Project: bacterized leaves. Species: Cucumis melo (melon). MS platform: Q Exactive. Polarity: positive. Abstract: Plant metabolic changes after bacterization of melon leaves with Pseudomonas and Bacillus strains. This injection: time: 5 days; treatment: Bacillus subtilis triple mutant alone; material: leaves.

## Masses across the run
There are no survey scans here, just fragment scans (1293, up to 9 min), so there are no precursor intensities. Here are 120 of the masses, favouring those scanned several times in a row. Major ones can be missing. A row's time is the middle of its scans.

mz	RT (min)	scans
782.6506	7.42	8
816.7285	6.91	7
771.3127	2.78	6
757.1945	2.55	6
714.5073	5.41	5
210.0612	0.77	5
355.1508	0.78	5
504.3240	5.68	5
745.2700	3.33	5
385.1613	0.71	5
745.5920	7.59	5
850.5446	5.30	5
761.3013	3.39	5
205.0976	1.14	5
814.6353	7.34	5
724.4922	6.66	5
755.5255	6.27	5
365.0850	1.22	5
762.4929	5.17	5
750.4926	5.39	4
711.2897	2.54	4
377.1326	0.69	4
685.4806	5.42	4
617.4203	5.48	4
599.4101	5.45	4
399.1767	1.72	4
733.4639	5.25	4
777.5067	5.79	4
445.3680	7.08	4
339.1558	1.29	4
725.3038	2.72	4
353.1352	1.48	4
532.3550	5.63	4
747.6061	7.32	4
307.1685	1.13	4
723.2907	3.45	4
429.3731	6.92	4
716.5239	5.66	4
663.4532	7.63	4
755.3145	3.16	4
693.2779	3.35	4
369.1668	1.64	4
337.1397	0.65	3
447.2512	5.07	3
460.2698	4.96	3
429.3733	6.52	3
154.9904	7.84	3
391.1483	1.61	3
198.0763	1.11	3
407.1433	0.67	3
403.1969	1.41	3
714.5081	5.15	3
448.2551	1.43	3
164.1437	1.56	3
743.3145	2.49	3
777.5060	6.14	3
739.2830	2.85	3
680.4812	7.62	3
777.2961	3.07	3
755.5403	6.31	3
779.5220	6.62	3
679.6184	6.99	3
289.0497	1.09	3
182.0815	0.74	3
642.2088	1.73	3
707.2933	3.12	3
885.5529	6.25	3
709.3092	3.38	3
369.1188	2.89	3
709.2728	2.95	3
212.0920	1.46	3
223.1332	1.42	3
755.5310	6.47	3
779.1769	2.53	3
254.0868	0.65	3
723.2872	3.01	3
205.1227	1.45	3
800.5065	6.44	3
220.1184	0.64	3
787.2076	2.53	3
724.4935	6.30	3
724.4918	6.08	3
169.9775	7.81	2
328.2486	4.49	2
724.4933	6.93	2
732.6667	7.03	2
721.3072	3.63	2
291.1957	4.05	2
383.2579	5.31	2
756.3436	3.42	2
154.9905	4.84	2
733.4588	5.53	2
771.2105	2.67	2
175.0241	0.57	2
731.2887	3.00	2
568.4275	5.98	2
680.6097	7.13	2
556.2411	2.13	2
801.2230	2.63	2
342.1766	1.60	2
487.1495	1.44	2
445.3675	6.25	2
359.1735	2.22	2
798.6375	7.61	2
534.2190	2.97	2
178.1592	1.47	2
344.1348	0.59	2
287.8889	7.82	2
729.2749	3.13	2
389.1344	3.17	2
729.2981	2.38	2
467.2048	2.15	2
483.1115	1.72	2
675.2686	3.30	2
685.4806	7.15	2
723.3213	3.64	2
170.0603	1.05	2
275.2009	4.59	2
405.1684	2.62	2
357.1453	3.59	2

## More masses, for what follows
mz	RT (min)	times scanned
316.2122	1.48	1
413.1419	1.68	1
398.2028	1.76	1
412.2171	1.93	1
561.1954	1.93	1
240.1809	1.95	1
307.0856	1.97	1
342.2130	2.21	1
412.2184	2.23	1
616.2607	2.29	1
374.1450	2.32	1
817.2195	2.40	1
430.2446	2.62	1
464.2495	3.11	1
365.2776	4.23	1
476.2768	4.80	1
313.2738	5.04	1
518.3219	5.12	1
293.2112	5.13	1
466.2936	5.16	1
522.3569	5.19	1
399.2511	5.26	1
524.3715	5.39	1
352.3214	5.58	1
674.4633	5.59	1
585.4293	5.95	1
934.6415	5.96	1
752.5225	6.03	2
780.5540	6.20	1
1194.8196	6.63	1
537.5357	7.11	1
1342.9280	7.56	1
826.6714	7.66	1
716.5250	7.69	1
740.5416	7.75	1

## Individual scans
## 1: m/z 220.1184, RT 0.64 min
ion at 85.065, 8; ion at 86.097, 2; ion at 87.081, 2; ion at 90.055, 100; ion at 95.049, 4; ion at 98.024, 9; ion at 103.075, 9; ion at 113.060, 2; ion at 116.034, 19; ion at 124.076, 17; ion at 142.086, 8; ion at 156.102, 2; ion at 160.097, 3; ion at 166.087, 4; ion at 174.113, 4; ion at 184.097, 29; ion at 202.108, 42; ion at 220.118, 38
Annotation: pantothenic acid, C9H17NO5, [M+H]+, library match (level 2). SMILES CC(C)(CO)C(O)C(=O)NCCC(=O)O.
Peak assignments:
- 220.118 C9H18NO5+ (precursor)
- 202.108 C9H16NO4+
- 184.097 C9H14NO3+
- 174.113 C8H16NO3+
- 166.087 C9H12NO2+
- 160.097 C7H14NO3+ (*CNC(=O)C(O)C(C)(C)CO)
- 156.102 C8H14NO2+
- 142.086 C7H12NO2+
- 124.076 C7H10NO+
- 116.034 C4H6NO3+ (*C(=O)NCCC(=O)O)
- 113.060 C6H9O2+
- 103.075 C5H11O2+ (*C(O)C(C)(C)CO)
- 98.024 C4H4NO2+
- 95.049 C6H7O+
- 90.055 C3H8NO2+
- 87.081 C5H11O+
- 86.097 C5H12N+
- 85.065 C5H9O+

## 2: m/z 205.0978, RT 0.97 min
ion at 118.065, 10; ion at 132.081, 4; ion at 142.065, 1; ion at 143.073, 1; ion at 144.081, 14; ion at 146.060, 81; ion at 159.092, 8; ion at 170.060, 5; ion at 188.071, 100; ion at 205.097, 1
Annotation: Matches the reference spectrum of Tryptophan. Formula C11H12N2O2, ion [M+H]+, structure NC(Cc1c[nH]c2ccccc12)C(=O)O. The isomer O=C(O)CNCc1c[nH]c2ccccc12 fits about as well. Compound class: Organoheterocyclic compounds > Indoles and derivatives.
Peak assignments:
- 205.097 C11H13N2O2+ (precursor)
- 188.071 C11H10NO2+
- 170.060 C11H8NO+
- 159.092 C10H11N2+
- 146.060 C9H8NO+
- 144.081 C10H10N+
- 142.065 C10H8N+
- 132.081 C9H10N+
- 118.065 C8H8N+

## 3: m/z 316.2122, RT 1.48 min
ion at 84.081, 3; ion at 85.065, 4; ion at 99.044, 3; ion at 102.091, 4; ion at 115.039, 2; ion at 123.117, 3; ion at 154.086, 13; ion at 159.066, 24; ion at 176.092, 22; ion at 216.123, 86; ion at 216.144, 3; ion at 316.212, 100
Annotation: [M+H]+ of C16H29NO5; best candidate, uncertain: COC(=O)CCC(=O)OCCN1C(C)(C)CC(O)CC1(C)C. Confidence 0.65.
Possible structures for C16H29NO5 [M+H]+ (probability):
- 65% COC(=O)CCC(=O)OCCN1C(C)(C)CC(O)CC1(C)C
- 6% C=C(CC(=O)OC)OOCCN1C(C)(C)CC(O)CC1(C)C
- 3% COC(=O)CCC(=O)OCCN1C(C)(C)CCC(O)C1(C)C
- 26% not listed
Peak assignments:
- 316.212 C16H30NO5+ (precursor)
- 216.123 C10H18NO4+
- 176.092 C7H14NO4+
- 159.066 C7H11O4+
- 154.086 C8H12NO2+
- 102.091 C5H12NO+
- 85.065 C5H9O+

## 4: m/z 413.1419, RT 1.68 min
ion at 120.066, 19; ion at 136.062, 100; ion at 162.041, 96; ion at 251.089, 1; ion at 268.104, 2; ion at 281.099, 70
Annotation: [M+H]+ of C15H20N6O8, probably N6-Threonylcarbamoyladenosine, CC(O)C(NC(=O)Nc1ncnc2c1ncn2C1OC(CO)C(O)C1O)C(=O)O. Confidence 0.76. Likely class: Purine nucleosides.
Possible structures for C15H20N6O8 [M+H]+ (probability):
- 76% N6-Threonylcarbamoyladenosine, CC(O)C(NC(=O)Nc1ncnc2c1ncn2C1OC(CO)C(O)C1O)C(=O)O
- 24% not listed
Peak assignments:
- 281.099 C10H13N6O4+ (*n1cnc2c(NC(=O)NC(C(=O)O)C(C)O)ncnc21)
- 162.041 C6H4N5O+
- 136.062 C5H6N5+ protonated adenine
- 120.066 C4H10NO3+ (*NC(C(=O)O)C(C)O)

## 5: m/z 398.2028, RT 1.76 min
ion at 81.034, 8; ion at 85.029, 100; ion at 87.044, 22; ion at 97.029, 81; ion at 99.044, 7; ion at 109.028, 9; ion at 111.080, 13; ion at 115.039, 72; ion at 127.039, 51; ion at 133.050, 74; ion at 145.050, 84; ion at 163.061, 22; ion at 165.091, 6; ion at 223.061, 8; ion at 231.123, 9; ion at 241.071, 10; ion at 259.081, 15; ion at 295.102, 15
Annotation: Tentatively C=C(C)CCOC1OC(COC2OCC(O)C(O)C2O)C(O)C(O)C1O or a related isomer (C16H28O10, [M+NH4]+). Confidence 0.52.
Possible structures for C16H28O10 [M+NH4]+ (probability):
- 8% C=C(C)CCOC1OC(COC2OCC(O)C(O)C2O)C(O)C(O)C1O
- 5% C=C(C)CCOC1OC(COC2OC(CO)C(O)C2O)C(O)C(O)C1O
- 5% CCC=CCOC1OC(COC2OCC(O)C(O)C2O)C(O)C(O)C1O
- 82% not listed
Peak assignments:
- 295.102 C11H19O9+
- 231.123 C11H19O5+
- 165.091 C10H13O2+
- 163.061 C6H11O5+
- 145.050 C6H9O4+
- 133.050 C5H9O4+
- 127.039 C6H7O3+
- 115.039 C5H7O3+
- 111.080 C7H11O+
- 109.028 C6H5O2+
- 99.044 C5H7O2+
- 97.029 C5H5O2+
- 87.044 C4H7O2+
- 85.029 C4H5O2+
- 81.034 C5H5O+

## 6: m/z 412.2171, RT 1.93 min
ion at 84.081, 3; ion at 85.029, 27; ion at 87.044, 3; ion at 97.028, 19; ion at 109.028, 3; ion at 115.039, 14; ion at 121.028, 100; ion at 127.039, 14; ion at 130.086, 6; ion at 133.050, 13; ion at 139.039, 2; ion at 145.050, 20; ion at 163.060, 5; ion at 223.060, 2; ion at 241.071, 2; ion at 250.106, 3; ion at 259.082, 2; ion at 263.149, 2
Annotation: Tentatively 3-Hexenylvicianoside, CCC=CCCOC1OC(COC2OCC(O)C(O)C2O)C(O)C(O)C1O or a related isomer (C17H30O10, [M+NH4]+). Confidence 0.61.
Peak assignments:
- 163.060 C6H11O5+
- 145.050 C6H9O4+
- 133.050 C5H9O4+
- 127.039 C6H7O3+
- 121.028 C7H5O2+
- 115.039 C5H7O3+
- 97.028 C5H5O2+
- 85.029 C4H5O2+

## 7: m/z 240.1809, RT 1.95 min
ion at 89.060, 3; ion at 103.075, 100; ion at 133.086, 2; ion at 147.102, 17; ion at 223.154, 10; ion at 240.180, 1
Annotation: Tetraglyme, COCCOCCOCCOCCOC; C10H22O5, [M+NH4]+. No standard was run. Confidence 0.97. Likely class: Organooxygen compounds.
Possible structures for C10H22O5 [M+NH4]+ (probability):
- 97% Tetraglyme, COCCOCCOCCOCCOC
- 3% not listed
Peak assignments:
- 240.180 C10H26NO5+ (precursor)
- 223.154 C10H23O5+
- 147.102 C7H15O3+ (*CCOCCOCCOC)
- 103.075 C5H11O2+ (*CCOCCOC)

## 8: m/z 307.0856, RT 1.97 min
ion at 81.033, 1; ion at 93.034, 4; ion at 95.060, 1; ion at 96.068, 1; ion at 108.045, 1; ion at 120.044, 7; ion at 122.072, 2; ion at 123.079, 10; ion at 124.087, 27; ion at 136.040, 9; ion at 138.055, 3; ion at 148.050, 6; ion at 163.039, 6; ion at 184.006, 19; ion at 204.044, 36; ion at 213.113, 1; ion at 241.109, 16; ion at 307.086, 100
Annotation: [M+H]+ of C13H14N4O3S, probably Cc1cc(C)nc(NS(=O)(=O)c2ccc(NC=O)cc2)n1. Confidence 0.73. Likely class: Benzene and substituted derivatives.
Possible structures for C13H14N4O3S [M+H]+ (probability):
- 73% Cc1cc(C)nc(NS(=O)(=O)c2ccc(NC=O)cc2)n1
- 27% not listed
Peak assignments:
- 307.086 C13H15N4O3S+ (precursor)
- 241.109 C13H13N4O+
- 204.044 C6H10N3O3S+
- 184.006 C7H6NO3S+ (*S(=O)(=O)c1ccc(NC=O)cc1)
- 163.039 C9H7O3+
- 148.050 C7H6N3O+
- 138.055 C7H8NO2+
- 136.040 C7H6NO2+
- 124.087 C6H10N3+ (*Nc1nc(C)cc(C)n1)
- 123.079 C6H9N3+•
- 122.072 C6H8N3+ (*Nc1nc(C)cc(C)n1)
- 120.044 C7H6NO+ (*c1ccc(NC=O)cc1)
- 93.034 C6H5O+

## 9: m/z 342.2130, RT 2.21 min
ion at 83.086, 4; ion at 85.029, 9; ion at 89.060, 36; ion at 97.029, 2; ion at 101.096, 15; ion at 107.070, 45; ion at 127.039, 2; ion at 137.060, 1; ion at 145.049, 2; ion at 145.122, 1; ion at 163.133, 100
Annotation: [M+NH4]+ of C14H28O8; probably CCCCOCCOCCOC1OC(CO)C(O)C(O)C1O or a near isomer. Confidence 0.74. Likely class: Organooxygen compounds.
Peak assignments:
- 163.133 C8H19O3+
- 107.070 C4H11O3+
- 101.096 C6H13O+
- 89.060 C4H9O2+
- 85.029 C4H5O2+

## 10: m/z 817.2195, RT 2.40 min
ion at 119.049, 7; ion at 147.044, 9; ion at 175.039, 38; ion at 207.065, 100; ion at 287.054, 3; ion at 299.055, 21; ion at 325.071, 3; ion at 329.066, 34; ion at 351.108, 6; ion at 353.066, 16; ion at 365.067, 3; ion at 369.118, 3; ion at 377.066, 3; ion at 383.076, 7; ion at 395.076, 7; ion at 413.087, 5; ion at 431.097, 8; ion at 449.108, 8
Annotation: Tentatively 7-O-(6-sinapoylglucosyl)isoorientin, COc1cc(C=CC(=O)OCC2OC(Oc3cc4oc(-c5ccc(O)c(O)c5)cc(=O)c4c(O)c3C3OC(CO)C(O)C(O)C3O)C(O)C(O)C2O)cc(OC)c1O or a related isomer (C38H40O20, [M+H]+). Confidence 0.53. Likely class: Flavonoids.
Possible structures for C38H40O20 [M+H]+ (probability):
- 27% 7-O-(6-sinapoylglucosyl)isoorientin, COc1cc(C=CC(=O)OCC2OC(Oc3cc4oc(-c5ccc(O)c(O)c5)cc(=O)c4c(O)c3C3OC(CO)C(O)C(O)C3O)C(O)C(O)C2O)cc(OC)c1O
- 73% not listed
Peak assignments:
- 449.108 C21H21O11+
- 431.097 C21H19O10+
- 413.087 C21H17O9+
- 395.076 C21H15O8+
- 383.076 C20H15O8+
- 353.066 C19H13O7+
- 351.108 C17H19O8+
- 329.066 C17H13O7+
- 299.055 C16H11O6+
- 207.065 C11H11O4+
- 175.039 C10H7O3+
- 147.044 C9H7O2+
- 119.049 C8H7O+

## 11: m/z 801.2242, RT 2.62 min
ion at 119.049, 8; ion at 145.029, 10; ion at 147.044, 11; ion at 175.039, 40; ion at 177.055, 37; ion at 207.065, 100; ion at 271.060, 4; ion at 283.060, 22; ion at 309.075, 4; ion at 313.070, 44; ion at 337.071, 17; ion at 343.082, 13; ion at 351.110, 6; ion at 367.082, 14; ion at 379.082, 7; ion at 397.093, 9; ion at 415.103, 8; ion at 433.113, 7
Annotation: Tentatively 6'''-O-Sinapoylsaponarin, COc1cc(C=CC(=O)OCC2OC(Oc3cc4oc(-c5ccc(O)cc5)cc(=O)c4c(O)c3C3OC(CO)C(O)C(O)C3O)C(O)C(O)C2O)cc(OC)c1O or a related isomer (C38H40O19, [M+H]+). Confidence 0.52.
Possible structures for C38H40O19 [M+H]+ (probability):
- 15% 6'''-O-Sinapoylsaponarin, COc1cc(C=CC(=O)OCC2OC(Oc3cc4oc(-c5ccc(O)cc5)cc(=O)c4c(O)c3C3OC(CO)C(O)C(O)C3O)C(O)C(O)C2O)cc(OC)c1O
- 9% 2''-O-(6-sinapoylglucosyl)isovitexin, COc1cc(C=CC(=O)OCC2OC(OC3C(c4c(O)cc5oc(-c6ccc(O)cc6)cc(=O)c5c4O)OC(CO)C(O)C3O)C(O)C(O)C2O)cc(OC)c1O
- 76% not listed
Peak assignments:
- 433.113 C21H21O10+
- 415.103 C21H19O9+
- 397.093 C21H17O8+
- 379.082 C21H15O7+
- 367.082 C20H15O7+
- 343.082 C18H15O7+
- 337.071 C19H13O6+
- 313.070 C17H13O6+
- 283.060 C16H11O5+
- 207.065 C11H11O4+
- 177.055 C10H9O3+
- 175.039 C10H7O3+
- 147.044 C9H7O2+
- 145.029 C9H5O2+
- 119.049 C8H7O+

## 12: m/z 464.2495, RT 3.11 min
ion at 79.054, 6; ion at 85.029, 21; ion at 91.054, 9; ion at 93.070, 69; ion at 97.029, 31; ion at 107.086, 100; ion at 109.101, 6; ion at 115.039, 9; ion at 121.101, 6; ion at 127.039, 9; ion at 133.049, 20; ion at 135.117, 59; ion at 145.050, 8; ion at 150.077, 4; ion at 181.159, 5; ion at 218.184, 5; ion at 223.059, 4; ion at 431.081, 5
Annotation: [M+NH4]+ of C21H34O10; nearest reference CC1(C)C2CC=C(COC3OC(COC4OCC(O)(CO)C4O)C(O)C(O)C3O)C1C2, or a close isomer. Ambiguous: [(1S,5R)-6,6-Dimethylbicyclo[3.1.1]hept-2-en-2-yl]methyl 6-O-alpha-L-arabinopyranosyl-beta-D-glucopyranoside (CC1(C)C2CC=C(COC3OC(COC4OCC(O)C(O)C4O)C(O)C(O)C3O)C1C2) fits too.
Peak assignments:
- 150.077 C5H12NO4+
- 145.050 C6H9O4+
- 135.117 C10H15+
- 133.049 C5H9O4+
- 127.039 C6H7O3+
- 115.039 C5H7O3+
- 107.086 C8H11+
- 97.029 C5H5O2+
- 93.070 C7H9+
- 91.054 C7H7+
- 85.029 C4H5O2+
- 79.054 C6H7+

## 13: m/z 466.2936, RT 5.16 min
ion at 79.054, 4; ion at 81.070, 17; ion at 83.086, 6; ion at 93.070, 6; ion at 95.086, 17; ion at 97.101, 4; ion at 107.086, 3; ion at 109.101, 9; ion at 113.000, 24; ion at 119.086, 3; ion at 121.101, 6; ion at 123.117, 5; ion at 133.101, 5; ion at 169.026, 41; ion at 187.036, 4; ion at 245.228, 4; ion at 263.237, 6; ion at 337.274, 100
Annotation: Tentatively CCCCCC=CCC=CCCCCCCCC(=O)OCC(O)COP(=O)(O)OC or a related isomer (C22H41O7P, [M+NH4]+). Confidence 0.52. Likely class: Glycerophospholipids.
Peak assignments:
- 337.274 C21H37O3+
- 263.237 C18H31O+
- 169.026 C4H10O5P+
- 133.101 C10H13+
- 123.117 C9H15+
- 121.101 C9H13+
- 113.000 CH6O4P+
- 109.101 C8H13+
- 95.086 C7H11+
- 93.070 C7H9+
- 83.086 C6H11+
- 81.070 C6H9+

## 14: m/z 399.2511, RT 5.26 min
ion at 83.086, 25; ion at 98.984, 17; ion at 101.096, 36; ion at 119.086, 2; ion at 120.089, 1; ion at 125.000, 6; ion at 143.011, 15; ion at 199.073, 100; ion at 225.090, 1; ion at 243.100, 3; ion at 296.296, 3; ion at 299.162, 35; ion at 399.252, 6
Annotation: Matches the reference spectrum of Tri(butoxyethyl)phosphate. Formula C18H39O7P, ion [M+H]+, structure C(COP(=O)(OCCOCCCC)OCCOCCCC)OCCCC.
Peak assignments:
- 399.252 C18H40O7P+ (precursor)
- 299.162 C12H28O6P+ (*OP(=O)(OCCOCCCC)OCCOCCCC)
- 243.100 C8H20O6P+
- 225.090 C8H18O5P+
- 199.073 C6H16O5P+
- 143.011 C2H8O5P+
- 125.000 C2H6O4P+
- 101.096 C6H13O+ (*CCOCCCC)
- 98.984 H4O4P+
- 83.086 C6H11+

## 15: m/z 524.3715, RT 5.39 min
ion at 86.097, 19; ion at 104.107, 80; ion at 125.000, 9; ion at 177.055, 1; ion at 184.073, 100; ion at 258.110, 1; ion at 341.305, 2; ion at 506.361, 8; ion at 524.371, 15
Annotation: [M+H]+ of LPC 18:0, C26H54NO7P (rule-based lipid annotation).
Peak assignments:
- 524.371 C26H55NO7P+ (precursor)
- 506.361 C26H53NO6P+
- 184.073 C5H15NO4P+
- 125.000 C2H6O4P+
- 104.107 C5H14NO+
- 86.097 C5H12N+

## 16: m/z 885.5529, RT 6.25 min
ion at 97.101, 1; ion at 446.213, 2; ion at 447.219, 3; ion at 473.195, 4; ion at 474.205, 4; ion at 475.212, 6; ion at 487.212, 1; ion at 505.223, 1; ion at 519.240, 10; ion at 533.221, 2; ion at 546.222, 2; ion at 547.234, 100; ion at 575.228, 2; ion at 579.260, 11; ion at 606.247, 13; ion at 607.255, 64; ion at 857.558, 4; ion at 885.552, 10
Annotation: Tentatively Pheophytin-b, C=Cc1c(C)c2cc3nc(c4c5[nH]c(cc6nc(cc1[nH]2)C(C=O)=C6CC)c(C)c5C(=O)C4C(=O)OC)C(CCC(=O)OCC=C(C)CCCC(C)CCCC(C)CCCC(C)C)C3C or a related isomer (C55H72N4O6, [M+H]+). Confidence 0.66. Likely class: Tetrapyrroles and derivatives.
Peak assignments:
- 885.552 C55H73N4O6+ (precursor)
- 857.558 C54H73N4O5+
- 607.255 C35H35N4O6+
- 606.247 C35H34N4O6+•
- 579.260 C34H35N4O5+
- 547.234 C33H31N4O4+
- 519.240 C32H31N4O3+

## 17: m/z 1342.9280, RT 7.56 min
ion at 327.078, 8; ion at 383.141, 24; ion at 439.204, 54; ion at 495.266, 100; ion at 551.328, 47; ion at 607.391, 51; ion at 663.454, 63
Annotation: [2M+NH4]+ of C42H63O4P; best candidate, uncertain: Tris(2,4-di-tert-butylphenyl)phosphate, CC(C)(C)c1ccc(OP(=O)(Oc2ccc(C(C)(C)C)cc2C(C)(C)C)Oc2ccc(C(C)(C)C)cc2C(C)(C)C)c(C(C)(C)C)c1. This ion alone may not settle the call. Confidence 0.63.
Peak assignments:
- 495.266 C30H40O4P+
- 439.204 C26H32O4P+
- 383.141 C22H24O4P+
- 327.078 C18H16O4P+

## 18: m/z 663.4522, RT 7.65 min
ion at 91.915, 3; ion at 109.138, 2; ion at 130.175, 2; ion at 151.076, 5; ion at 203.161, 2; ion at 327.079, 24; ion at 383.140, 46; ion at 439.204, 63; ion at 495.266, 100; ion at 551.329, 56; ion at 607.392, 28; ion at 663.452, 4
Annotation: Appears at about the same time as scan 17, and together they fit one molecule, C42H63O4P, as [2M+NH4]+ there and [M+H]+ here. [M+H]+ of Tris(2,4-di-tert-butylphenyl)phosphate (C42H63O4P); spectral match. c1c(C(C)(C)C)ccc(OP(=O)(Oc2ccc(C(C)(C)C)cc2C(C)(C)C)Oc2ccc(C(C)(C)C)cc2C(C)(C)C)c1C(C)(C)C. Class: Organic phosphoric acids and derivatives.
Peak assignments:
- 663.452 C42H64O4P+ (precursor)
- 607.392 C38H56O4P+
- 551.329 C34H48O4P+
- 495.266 C30H40O4P+
- 439.204 C26H32O4P+
- 383.140 C22H24O4P+

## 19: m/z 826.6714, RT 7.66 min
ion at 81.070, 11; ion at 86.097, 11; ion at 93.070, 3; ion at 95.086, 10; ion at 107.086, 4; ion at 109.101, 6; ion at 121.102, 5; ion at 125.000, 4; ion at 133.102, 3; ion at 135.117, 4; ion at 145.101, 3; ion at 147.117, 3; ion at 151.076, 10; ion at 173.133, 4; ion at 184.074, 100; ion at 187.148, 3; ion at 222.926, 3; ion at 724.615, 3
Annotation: Level 3: PC O-40:3 | C48H92NO7P | [M+H]+.
Peak assignments:
- 184.074 C5H15NO4P+
- 151.076 C9H11O2+
- 135.117 C10H15+
- 121.102 C9H13+
- 109.101 C8H13+
- 107.086 C8H11+
- 95.086 C7H11+
- 86.097 C5H12N+
- 81.070 C6H9+

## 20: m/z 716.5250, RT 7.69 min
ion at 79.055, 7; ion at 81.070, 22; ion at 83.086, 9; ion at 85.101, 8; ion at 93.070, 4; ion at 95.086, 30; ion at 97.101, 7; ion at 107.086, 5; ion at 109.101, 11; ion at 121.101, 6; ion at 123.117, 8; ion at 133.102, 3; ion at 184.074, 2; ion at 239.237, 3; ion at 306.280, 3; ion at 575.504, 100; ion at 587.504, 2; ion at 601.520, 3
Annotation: Fragments are those of a phosphatidylethanolamine. Mass fits PE 34:2, C39H74NO8P, as [M+H]+.
Peak assignments:
- 575.504 C37H67O4+
- 123.117 C9H15+
- 121.101 C9H13+
- 109.101 C8H13+
- 107.086 C8H11+
- 97.101 C7H13+
- 95.086 C7H11+
- 93.070 C7H9+
- 85.101 C6H13+
- 83.086 C6H11+
- 81.070 C6H9+
- 79.055 C6H7+

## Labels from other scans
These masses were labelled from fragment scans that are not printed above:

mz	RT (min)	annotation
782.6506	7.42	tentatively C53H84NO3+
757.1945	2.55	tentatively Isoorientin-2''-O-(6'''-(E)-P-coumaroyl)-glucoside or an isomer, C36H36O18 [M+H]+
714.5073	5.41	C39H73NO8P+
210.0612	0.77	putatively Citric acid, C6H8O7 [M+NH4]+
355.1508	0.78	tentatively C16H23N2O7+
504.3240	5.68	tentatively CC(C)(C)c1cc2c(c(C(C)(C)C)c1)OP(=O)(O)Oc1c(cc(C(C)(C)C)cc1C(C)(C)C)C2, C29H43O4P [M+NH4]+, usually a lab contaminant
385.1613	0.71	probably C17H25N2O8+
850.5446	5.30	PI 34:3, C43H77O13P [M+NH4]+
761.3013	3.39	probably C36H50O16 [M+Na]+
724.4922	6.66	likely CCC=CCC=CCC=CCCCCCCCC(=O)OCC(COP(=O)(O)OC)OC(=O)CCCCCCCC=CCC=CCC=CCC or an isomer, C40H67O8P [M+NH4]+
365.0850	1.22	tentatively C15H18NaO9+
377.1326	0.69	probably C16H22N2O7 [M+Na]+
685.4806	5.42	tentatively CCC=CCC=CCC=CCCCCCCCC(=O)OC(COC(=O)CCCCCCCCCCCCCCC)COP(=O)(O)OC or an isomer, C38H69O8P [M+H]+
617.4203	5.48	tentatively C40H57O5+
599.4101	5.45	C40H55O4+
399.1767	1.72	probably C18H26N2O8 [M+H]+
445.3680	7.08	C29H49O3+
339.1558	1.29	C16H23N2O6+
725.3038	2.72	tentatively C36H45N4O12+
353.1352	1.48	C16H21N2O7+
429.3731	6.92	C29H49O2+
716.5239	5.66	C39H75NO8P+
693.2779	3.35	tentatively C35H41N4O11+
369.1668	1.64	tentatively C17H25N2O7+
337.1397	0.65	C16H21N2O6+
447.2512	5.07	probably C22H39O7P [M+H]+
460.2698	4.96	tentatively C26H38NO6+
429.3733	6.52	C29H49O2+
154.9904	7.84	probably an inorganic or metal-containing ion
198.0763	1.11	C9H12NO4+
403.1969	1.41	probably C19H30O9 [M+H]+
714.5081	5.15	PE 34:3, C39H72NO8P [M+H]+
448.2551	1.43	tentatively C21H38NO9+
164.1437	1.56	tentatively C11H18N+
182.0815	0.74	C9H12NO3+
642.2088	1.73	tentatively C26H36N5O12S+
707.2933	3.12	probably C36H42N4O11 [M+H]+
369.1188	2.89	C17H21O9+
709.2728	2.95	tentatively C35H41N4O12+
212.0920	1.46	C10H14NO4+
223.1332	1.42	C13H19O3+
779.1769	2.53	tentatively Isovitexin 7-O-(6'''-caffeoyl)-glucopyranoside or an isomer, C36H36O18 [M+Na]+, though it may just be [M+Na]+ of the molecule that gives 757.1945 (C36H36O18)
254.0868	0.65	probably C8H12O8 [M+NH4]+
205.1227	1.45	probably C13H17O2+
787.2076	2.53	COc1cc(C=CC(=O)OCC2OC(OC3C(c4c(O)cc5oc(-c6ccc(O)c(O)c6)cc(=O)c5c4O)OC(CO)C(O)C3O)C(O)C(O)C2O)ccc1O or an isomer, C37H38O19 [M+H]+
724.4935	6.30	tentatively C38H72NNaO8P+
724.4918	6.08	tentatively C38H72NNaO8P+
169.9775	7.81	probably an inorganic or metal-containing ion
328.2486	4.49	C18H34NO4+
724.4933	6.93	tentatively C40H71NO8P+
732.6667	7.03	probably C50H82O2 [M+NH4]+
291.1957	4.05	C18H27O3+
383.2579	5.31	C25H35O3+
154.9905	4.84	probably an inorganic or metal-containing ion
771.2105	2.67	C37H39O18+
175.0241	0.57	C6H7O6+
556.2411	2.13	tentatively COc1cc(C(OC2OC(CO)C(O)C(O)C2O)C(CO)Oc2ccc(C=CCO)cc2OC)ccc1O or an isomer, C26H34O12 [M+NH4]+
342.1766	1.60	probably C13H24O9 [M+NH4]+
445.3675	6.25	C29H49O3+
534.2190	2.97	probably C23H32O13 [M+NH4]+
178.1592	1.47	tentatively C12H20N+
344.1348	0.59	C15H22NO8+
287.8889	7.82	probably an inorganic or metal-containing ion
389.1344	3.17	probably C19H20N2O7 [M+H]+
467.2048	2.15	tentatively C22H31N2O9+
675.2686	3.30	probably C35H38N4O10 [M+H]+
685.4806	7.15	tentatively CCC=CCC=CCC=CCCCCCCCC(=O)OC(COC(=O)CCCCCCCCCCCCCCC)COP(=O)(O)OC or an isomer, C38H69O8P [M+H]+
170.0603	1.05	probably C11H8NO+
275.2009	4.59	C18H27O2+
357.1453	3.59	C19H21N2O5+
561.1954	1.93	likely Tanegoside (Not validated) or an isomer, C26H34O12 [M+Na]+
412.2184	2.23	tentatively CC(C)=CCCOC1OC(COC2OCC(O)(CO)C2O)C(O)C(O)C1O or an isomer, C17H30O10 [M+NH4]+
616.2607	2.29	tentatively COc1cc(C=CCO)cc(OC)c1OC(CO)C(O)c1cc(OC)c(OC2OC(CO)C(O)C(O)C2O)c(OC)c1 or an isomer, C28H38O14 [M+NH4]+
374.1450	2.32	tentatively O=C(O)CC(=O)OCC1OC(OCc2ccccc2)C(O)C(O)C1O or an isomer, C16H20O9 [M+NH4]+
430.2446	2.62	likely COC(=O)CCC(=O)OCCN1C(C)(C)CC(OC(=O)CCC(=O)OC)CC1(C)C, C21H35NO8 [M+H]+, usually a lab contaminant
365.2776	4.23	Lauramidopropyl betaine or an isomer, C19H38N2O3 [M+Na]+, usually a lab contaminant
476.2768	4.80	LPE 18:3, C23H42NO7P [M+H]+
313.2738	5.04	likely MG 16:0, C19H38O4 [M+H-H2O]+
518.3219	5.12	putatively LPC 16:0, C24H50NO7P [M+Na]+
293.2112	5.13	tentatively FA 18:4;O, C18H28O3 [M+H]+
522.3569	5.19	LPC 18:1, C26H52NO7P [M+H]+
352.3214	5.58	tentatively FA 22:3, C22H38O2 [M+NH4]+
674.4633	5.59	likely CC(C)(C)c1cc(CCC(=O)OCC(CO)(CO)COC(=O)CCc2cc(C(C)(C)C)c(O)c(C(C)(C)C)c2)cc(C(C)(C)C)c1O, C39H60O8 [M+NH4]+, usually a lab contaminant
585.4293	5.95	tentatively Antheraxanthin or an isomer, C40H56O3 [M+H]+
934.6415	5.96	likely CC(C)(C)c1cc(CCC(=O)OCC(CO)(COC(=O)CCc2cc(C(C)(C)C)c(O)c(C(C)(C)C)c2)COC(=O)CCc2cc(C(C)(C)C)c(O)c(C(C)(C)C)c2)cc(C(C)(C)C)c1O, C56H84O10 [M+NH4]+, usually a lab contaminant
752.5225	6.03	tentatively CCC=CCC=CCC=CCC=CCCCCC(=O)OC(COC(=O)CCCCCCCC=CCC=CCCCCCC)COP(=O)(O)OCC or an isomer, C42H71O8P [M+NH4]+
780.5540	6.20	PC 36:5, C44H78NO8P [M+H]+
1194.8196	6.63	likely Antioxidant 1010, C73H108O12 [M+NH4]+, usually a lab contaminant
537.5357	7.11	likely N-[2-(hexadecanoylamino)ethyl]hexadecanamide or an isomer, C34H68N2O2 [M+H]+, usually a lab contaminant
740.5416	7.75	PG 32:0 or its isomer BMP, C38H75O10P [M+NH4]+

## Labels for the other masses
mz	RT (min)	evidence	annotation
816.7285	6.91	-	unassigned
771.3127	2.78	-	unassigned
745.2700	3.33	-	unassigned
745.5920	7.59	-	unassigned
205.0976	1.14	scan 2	putatively Tryptophan or an isomer, C11H12N2O2 [M+H]+
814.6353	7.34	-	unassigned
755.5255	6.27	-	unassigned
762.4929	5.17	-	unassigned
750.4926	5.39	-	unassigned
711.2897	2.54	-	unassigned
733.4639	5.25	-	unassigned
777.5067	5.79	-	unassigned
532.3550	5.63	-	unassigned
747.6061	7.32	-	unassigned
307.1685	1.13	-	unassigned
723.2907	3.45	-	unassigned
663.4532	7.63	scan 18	putatively Tris(2,4-di-tert-butylphenyl)phosphate, C42H63O4P [M+H]+, usually a lab contaminant
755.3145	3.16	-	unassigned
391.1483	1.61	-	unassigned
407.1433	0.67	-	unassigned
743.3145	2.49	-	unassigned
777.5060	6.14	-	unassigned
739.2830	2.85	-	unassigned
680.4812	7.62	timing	probably [M+NH4]+ of the molecule that gives 663.4532 (putatively Tris(2,4-di-tert-butylphenyl)phosphate), usually a lab contaminant
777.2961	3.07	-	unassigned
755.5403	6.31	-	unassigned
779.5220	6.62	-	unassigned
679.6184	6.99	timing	probably [M+H-2H2O]+ of the molecule that gives 732.6667 (C50H82O2)
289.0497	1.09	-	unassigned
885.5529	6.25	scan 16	tentatively Pheophytin-b or an isomer, C55H72N4O6 [M+H]+
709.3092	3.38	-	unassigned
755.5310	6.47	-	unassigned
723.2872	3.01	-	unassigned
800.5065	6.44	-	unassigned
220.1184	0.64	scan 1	putatively pantothenic acid, C9H17NO5 [M+H]+
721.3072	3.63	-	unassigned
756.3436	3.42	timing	probably [M+NH4]+ of the molecule that gives 761.3013 (C36H50O16)
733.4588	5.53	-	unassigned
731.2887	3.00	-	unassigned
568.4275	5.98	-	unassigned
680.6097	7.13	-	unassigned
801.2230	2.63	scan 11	tentatively 6'''-O-Sinapoylsaponarin or an isomer, C38H40O19 [M+H]+
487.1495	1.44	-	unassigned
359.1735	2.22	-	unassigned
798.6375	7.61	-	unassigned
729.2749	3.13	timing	probably [M+Na]+ of the molecule that gives 707.2933 (C36H42N4O11)
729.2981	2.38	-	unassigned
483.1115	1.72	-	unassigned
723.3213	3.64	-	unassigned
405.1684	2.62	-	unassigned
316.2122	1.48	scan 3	tentatively COC(=O)CCC(=O)OCCN1C(C)(C)CC(O)CC1(C)C, C16H29NO5 [M+H]+, usually a lab contaminant
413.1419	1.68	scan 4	likely N6-Threonylcarbamoyladenosine, C15H20N6O8 [M+H]+
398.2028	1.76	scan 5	tentatively C=C(C)CCOC1OC(COC2OCC(O)C(O)C2O)C(O)C(O)C1O or an isomer, C16H28O10 [M+NH4]+
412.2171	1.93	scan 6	tentatively 3-Hexenylvicianoside or an isomer, C17H30O10 [M+NH4]+
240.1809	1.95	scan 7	Tetraglyme, C10H22O5 [M+NH4]+, usually a lab contaminant
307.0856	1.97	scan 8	likely Cc1cc(C)nc(NS(=O)(=O)c2ccc(NC=O)cc2)n1, C13H14N4O3S [M+H]+
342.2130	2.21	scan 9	likely CCCCOCCOCCOC1OC(CO)C(O)C(O)C1O or an isomer, C14H28O8 [M+NH4]+, usually a lab contaminant
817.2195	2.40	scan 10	tentatively 7-O-(6-sinapoylglucosyl)isoorientin or an isomer, C38H40O20 [M+H]+
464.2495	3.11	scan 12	tentatively CC1(C)C2CC=C(COC3OC(COC4OCC(O)(CO)C4O)C(O)C(O)C3O)C1C2 or an isomer, C21H34O10 [M+NH4]+
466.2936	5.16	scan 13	tentatively CCCCCC=CCC=CCCCCCCCC(=O)OCC(O)COP(=O)(O)OC or an isomer, C22H41O7P [M+NH4]+
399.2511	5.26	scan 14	putatively Tri(butoxyethyl)phosphate, C18H39O7P [M+H]+, usually a lab contaminant
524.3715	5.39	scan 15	LPC 18:0, C26H54NO7P [M+H]+
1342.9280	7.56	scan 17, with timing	probably [2M+NH4]+ of the molecule that gives 663.4532 (putatively Tris(2,4-di-tert-butylphenyl)phosphate), usually a lab contaminant
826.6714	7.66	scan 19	PC O-40:3, C48H92NO7P [M+H]+
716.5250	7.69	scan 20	PE 34:2, C39H74NO8P [M+H]+

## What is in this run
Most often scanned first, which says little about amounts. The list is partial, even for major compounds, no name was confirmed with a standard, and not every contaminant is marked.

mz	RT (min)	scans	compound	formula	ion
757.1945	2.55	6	tentatively Isoorientin-2''-O-(6'''-(E)-P-coumaroyl)-glucoside or an isomer	C36H36O18	[M+H]+
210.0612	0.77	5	putatively Citric acid	C6H8O7	[M+NH4]+
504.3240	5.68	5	tentatively CC(C)(C)c1cc2c(c(C(C)(C)C)c1)OP(=O)(O)Oc1c(cc(C(C)(C)C)cc1C(C)(C)C)C2, usually a lab contaminant	C29H43O4P	[M+NH4]+
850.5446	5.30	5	PI 34:3	C43H77O13P	[M+NH4]+
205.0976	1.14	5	putatively Tryptophan or an isomer	C11H12N2O2	[M+H]+
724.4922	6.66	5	likely CCC=CCC=CCC=CCCCCCCCC(=O)OCC(COP(=O)(O)OC)OC(=O)CCCCCCCC=CCC=CCC=CCC or an isomer	C40H67O8P	[M+NH4]+
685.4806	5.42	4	tentatively CCC=CCC=CCC=CCCCCCCCC(=O)OC(COC(=O)CCCCCCCCCCCCCCC)COP(=O)(O)OC or an isomer	C38H69O8P	[M+H]+
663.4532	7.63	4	putatively Tris(2,4-di-tert-butylphenyl)phosphate, usually a lab contaminant	C42H63O4P	[M+H]+
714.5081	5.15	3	PE 34:3	C39H72NO8P	[M+H]+
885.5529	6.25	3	tentatively Pheophytin-b or an isomer	C55H72N4O6	[M+H]+
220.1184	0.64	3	putatively pantothenic acid	C9H17NO5	[M+H]+
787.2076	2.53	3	COc1cc(C=CC(=O)OCC2OC(OC3C(c4c(O)cc5oc(-c6ccc(O)c(O)c6)cc(=O)c5c4O)OC(CO)C(O)C3O)C(O)C(O)C2O)ccc1O or an isomer	C37H38O19	[M+H]+
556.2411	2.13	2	tentatively COc1cc(C(OC2OC(CO)C(O)C(O)C2O)C(CO)Oc2ccc(C=CCO)cc2OC)ccc1O or an isomer	C26H34O12	[M+NH4]+
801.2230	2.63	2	tentatively 6'''-O-Sinapoylsaponarin or an isomer	C38H40O19	[M+H]+
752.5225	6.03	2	tentatively CCC=CCC=CCC=CCC=CCCCCC(=O)OC(COC(=O)CCCCCCCC=CCC=CCCCCCC)COP(=O)(O)OCC or an isomer	C42H71O8P	[M+NH4]+
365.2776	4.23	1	Lauramidopropyl betaine or an isomer, usually a lab contaminant	C19H38N2O3	[M+Na]+
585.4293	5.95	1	tentatively Antheraxanthin or an isomer	C40H56O3	[M+H]+
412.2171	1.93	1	tentatively 3-Hexenylvicianoside or an isomer	C17H30O10	[M+NH4]+
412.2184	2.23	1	tentatively CC(C)=CCCOC1OC(COC2OCC(O)(CO)C2O)C(O)C(O)C1O or an isomer	C17H30O10	[M+NH4]+
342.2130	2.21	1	likely CCCCOCCOCCOC1OC(CO)C(O)C(O)C1O or an isomer, usually a lab contaminant	C14H28O8	[M+NH4]+
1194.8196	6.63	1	likely Antioxidant 1010, usually a lab contaminant	C73H108O12	[M+NH4]+
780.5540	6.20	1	PC 36:5	C44H78NO8P	[M+H]+
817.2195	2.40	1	tentatively 7-O-(6-sinapoylglucosyl)isoorientin or an isomer	C38H40O20	[M+H]+
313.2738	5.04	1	likely MG 16:0	C19H38O4	[M+H-H2O]+
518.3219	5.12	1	putatively LPC 16:0	C24H50NO7P	[M+Na]+
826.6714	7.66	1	PC O-40:3	C48H92NO7P	[M+H]+
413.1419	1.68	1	likely N6-Threonylcarbamoyladenosine	C15H20N6O8	[M+H]+
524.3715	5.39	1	LPC 18:0	C26H54NO7P	[M+H]+
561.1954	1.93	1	likely Tanegoside (Not validated) or an isomer	C26H34O12	[M+Na]+
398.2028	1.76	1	tentatively C=C(C)CCOC1OC(COC2OCC(O)C(O)C2O)C(O)C(O)C1O or an isomer	C16H28O10	[M+NH4]+
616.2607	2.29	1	tentatively COc1cc(C=CCO)cc(OC)c1OC(CO)C(O)c1cc(OC)c(OC2OC(CO)C(O)C(O)C2O)c(OC)c1 or an isomer	C28H38O14	[M+NH4]+
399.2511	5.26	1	putatively Tri(butoxyethyl)phosphate, usually a lab contaminant	C18H39O7P	[M+H]+
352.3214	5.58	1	tentatively FA 22:3	C22H38O2	[M+NH4]+
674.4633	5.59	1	likely CC(C)(C)c1cc(CCC(=O)OCC(CO)(CO)COC(=O)CCc2cc(C(C)(C)C)c(O)c(C(C)(C)C)c2)cc(C(C)(C)C)c1O, usually a lab contaminant	C39H60O8	[M+NH4]+
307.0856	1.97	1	likely Cc1cc(C)nc(NS(=O)(=O)c2ccc(NC=O)cc2)n1	C13H14N4O3S	[M+H]+
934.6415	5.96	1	likely CC(C)(C)c1cc(CCC(=O)OCC(CO)(COC(=O)CCc2cc(C(C)(C)C)c(O)c(C(C)(C)C)c2)COC(=O)CCc2cc(C(C)(C)C)c(O)c(C(C)(C)C)c2)cc(C(C)(C)C)c1O, usually a lab contaminant	C56H84O10	[M+NH4]+
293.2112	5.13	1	tentatively FA 18:4;O	C18H28O3	[M+H]+
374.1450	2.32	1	tentatively O=C(O)CC(=O)OCC1OC(OCc2ccccc2)C(O)C(O)C1O or an isomer	C16H20O9	[M+NH4]+
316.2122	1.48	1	tentatively COC(=O)CCC(=O)OCCN1C(C)(C)CC(O)CC1(C)C, usually a lab contaminant	C16H29NO5	[M+H]+
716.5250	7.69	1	PE 34:2	C39H74NO8P	[M+H]+
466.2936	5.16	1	tentatively CCCCCC=CCC=CCCCCCCCC(=O)OCC(O)COP(=O)(O)OC or an isomer	C22H41O7P	[M+NH4]+
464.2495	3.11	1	tentatively CC1(C)C2CC=C(COC3OC(COC4OCC(O)(CO)C4O)C(O)C(O)C3O)C1C2 or an isomer	C21H34O10	[M+NH4]+
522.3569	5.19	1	LPC 18:1	C26H52NO7P	[M+H]+
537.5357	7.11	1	likely N-[2-(hexadecanoylamino)ethyl]hexadecanamide or an isomer, usually a lab contaminant	C34H68N2O2	[M+H]+
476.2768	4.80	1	LPE 18:3	C23H42NO7P	[M+H]+
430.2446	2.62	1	likely COC(=O)CCC(=O)OCCN1C(C)(C)CC(OC(=O)CCC(=O)OC)CC1(C)C, usually a lab contaminant	C21H35NO8	[M+H]+
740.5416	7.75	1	PG 32:0 or its isomer BMP	C38H75O10P	[M+NH4]+
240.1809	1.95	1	Tetraglyme, usually a lab contaminant	C10H22O5	[M+NH4]+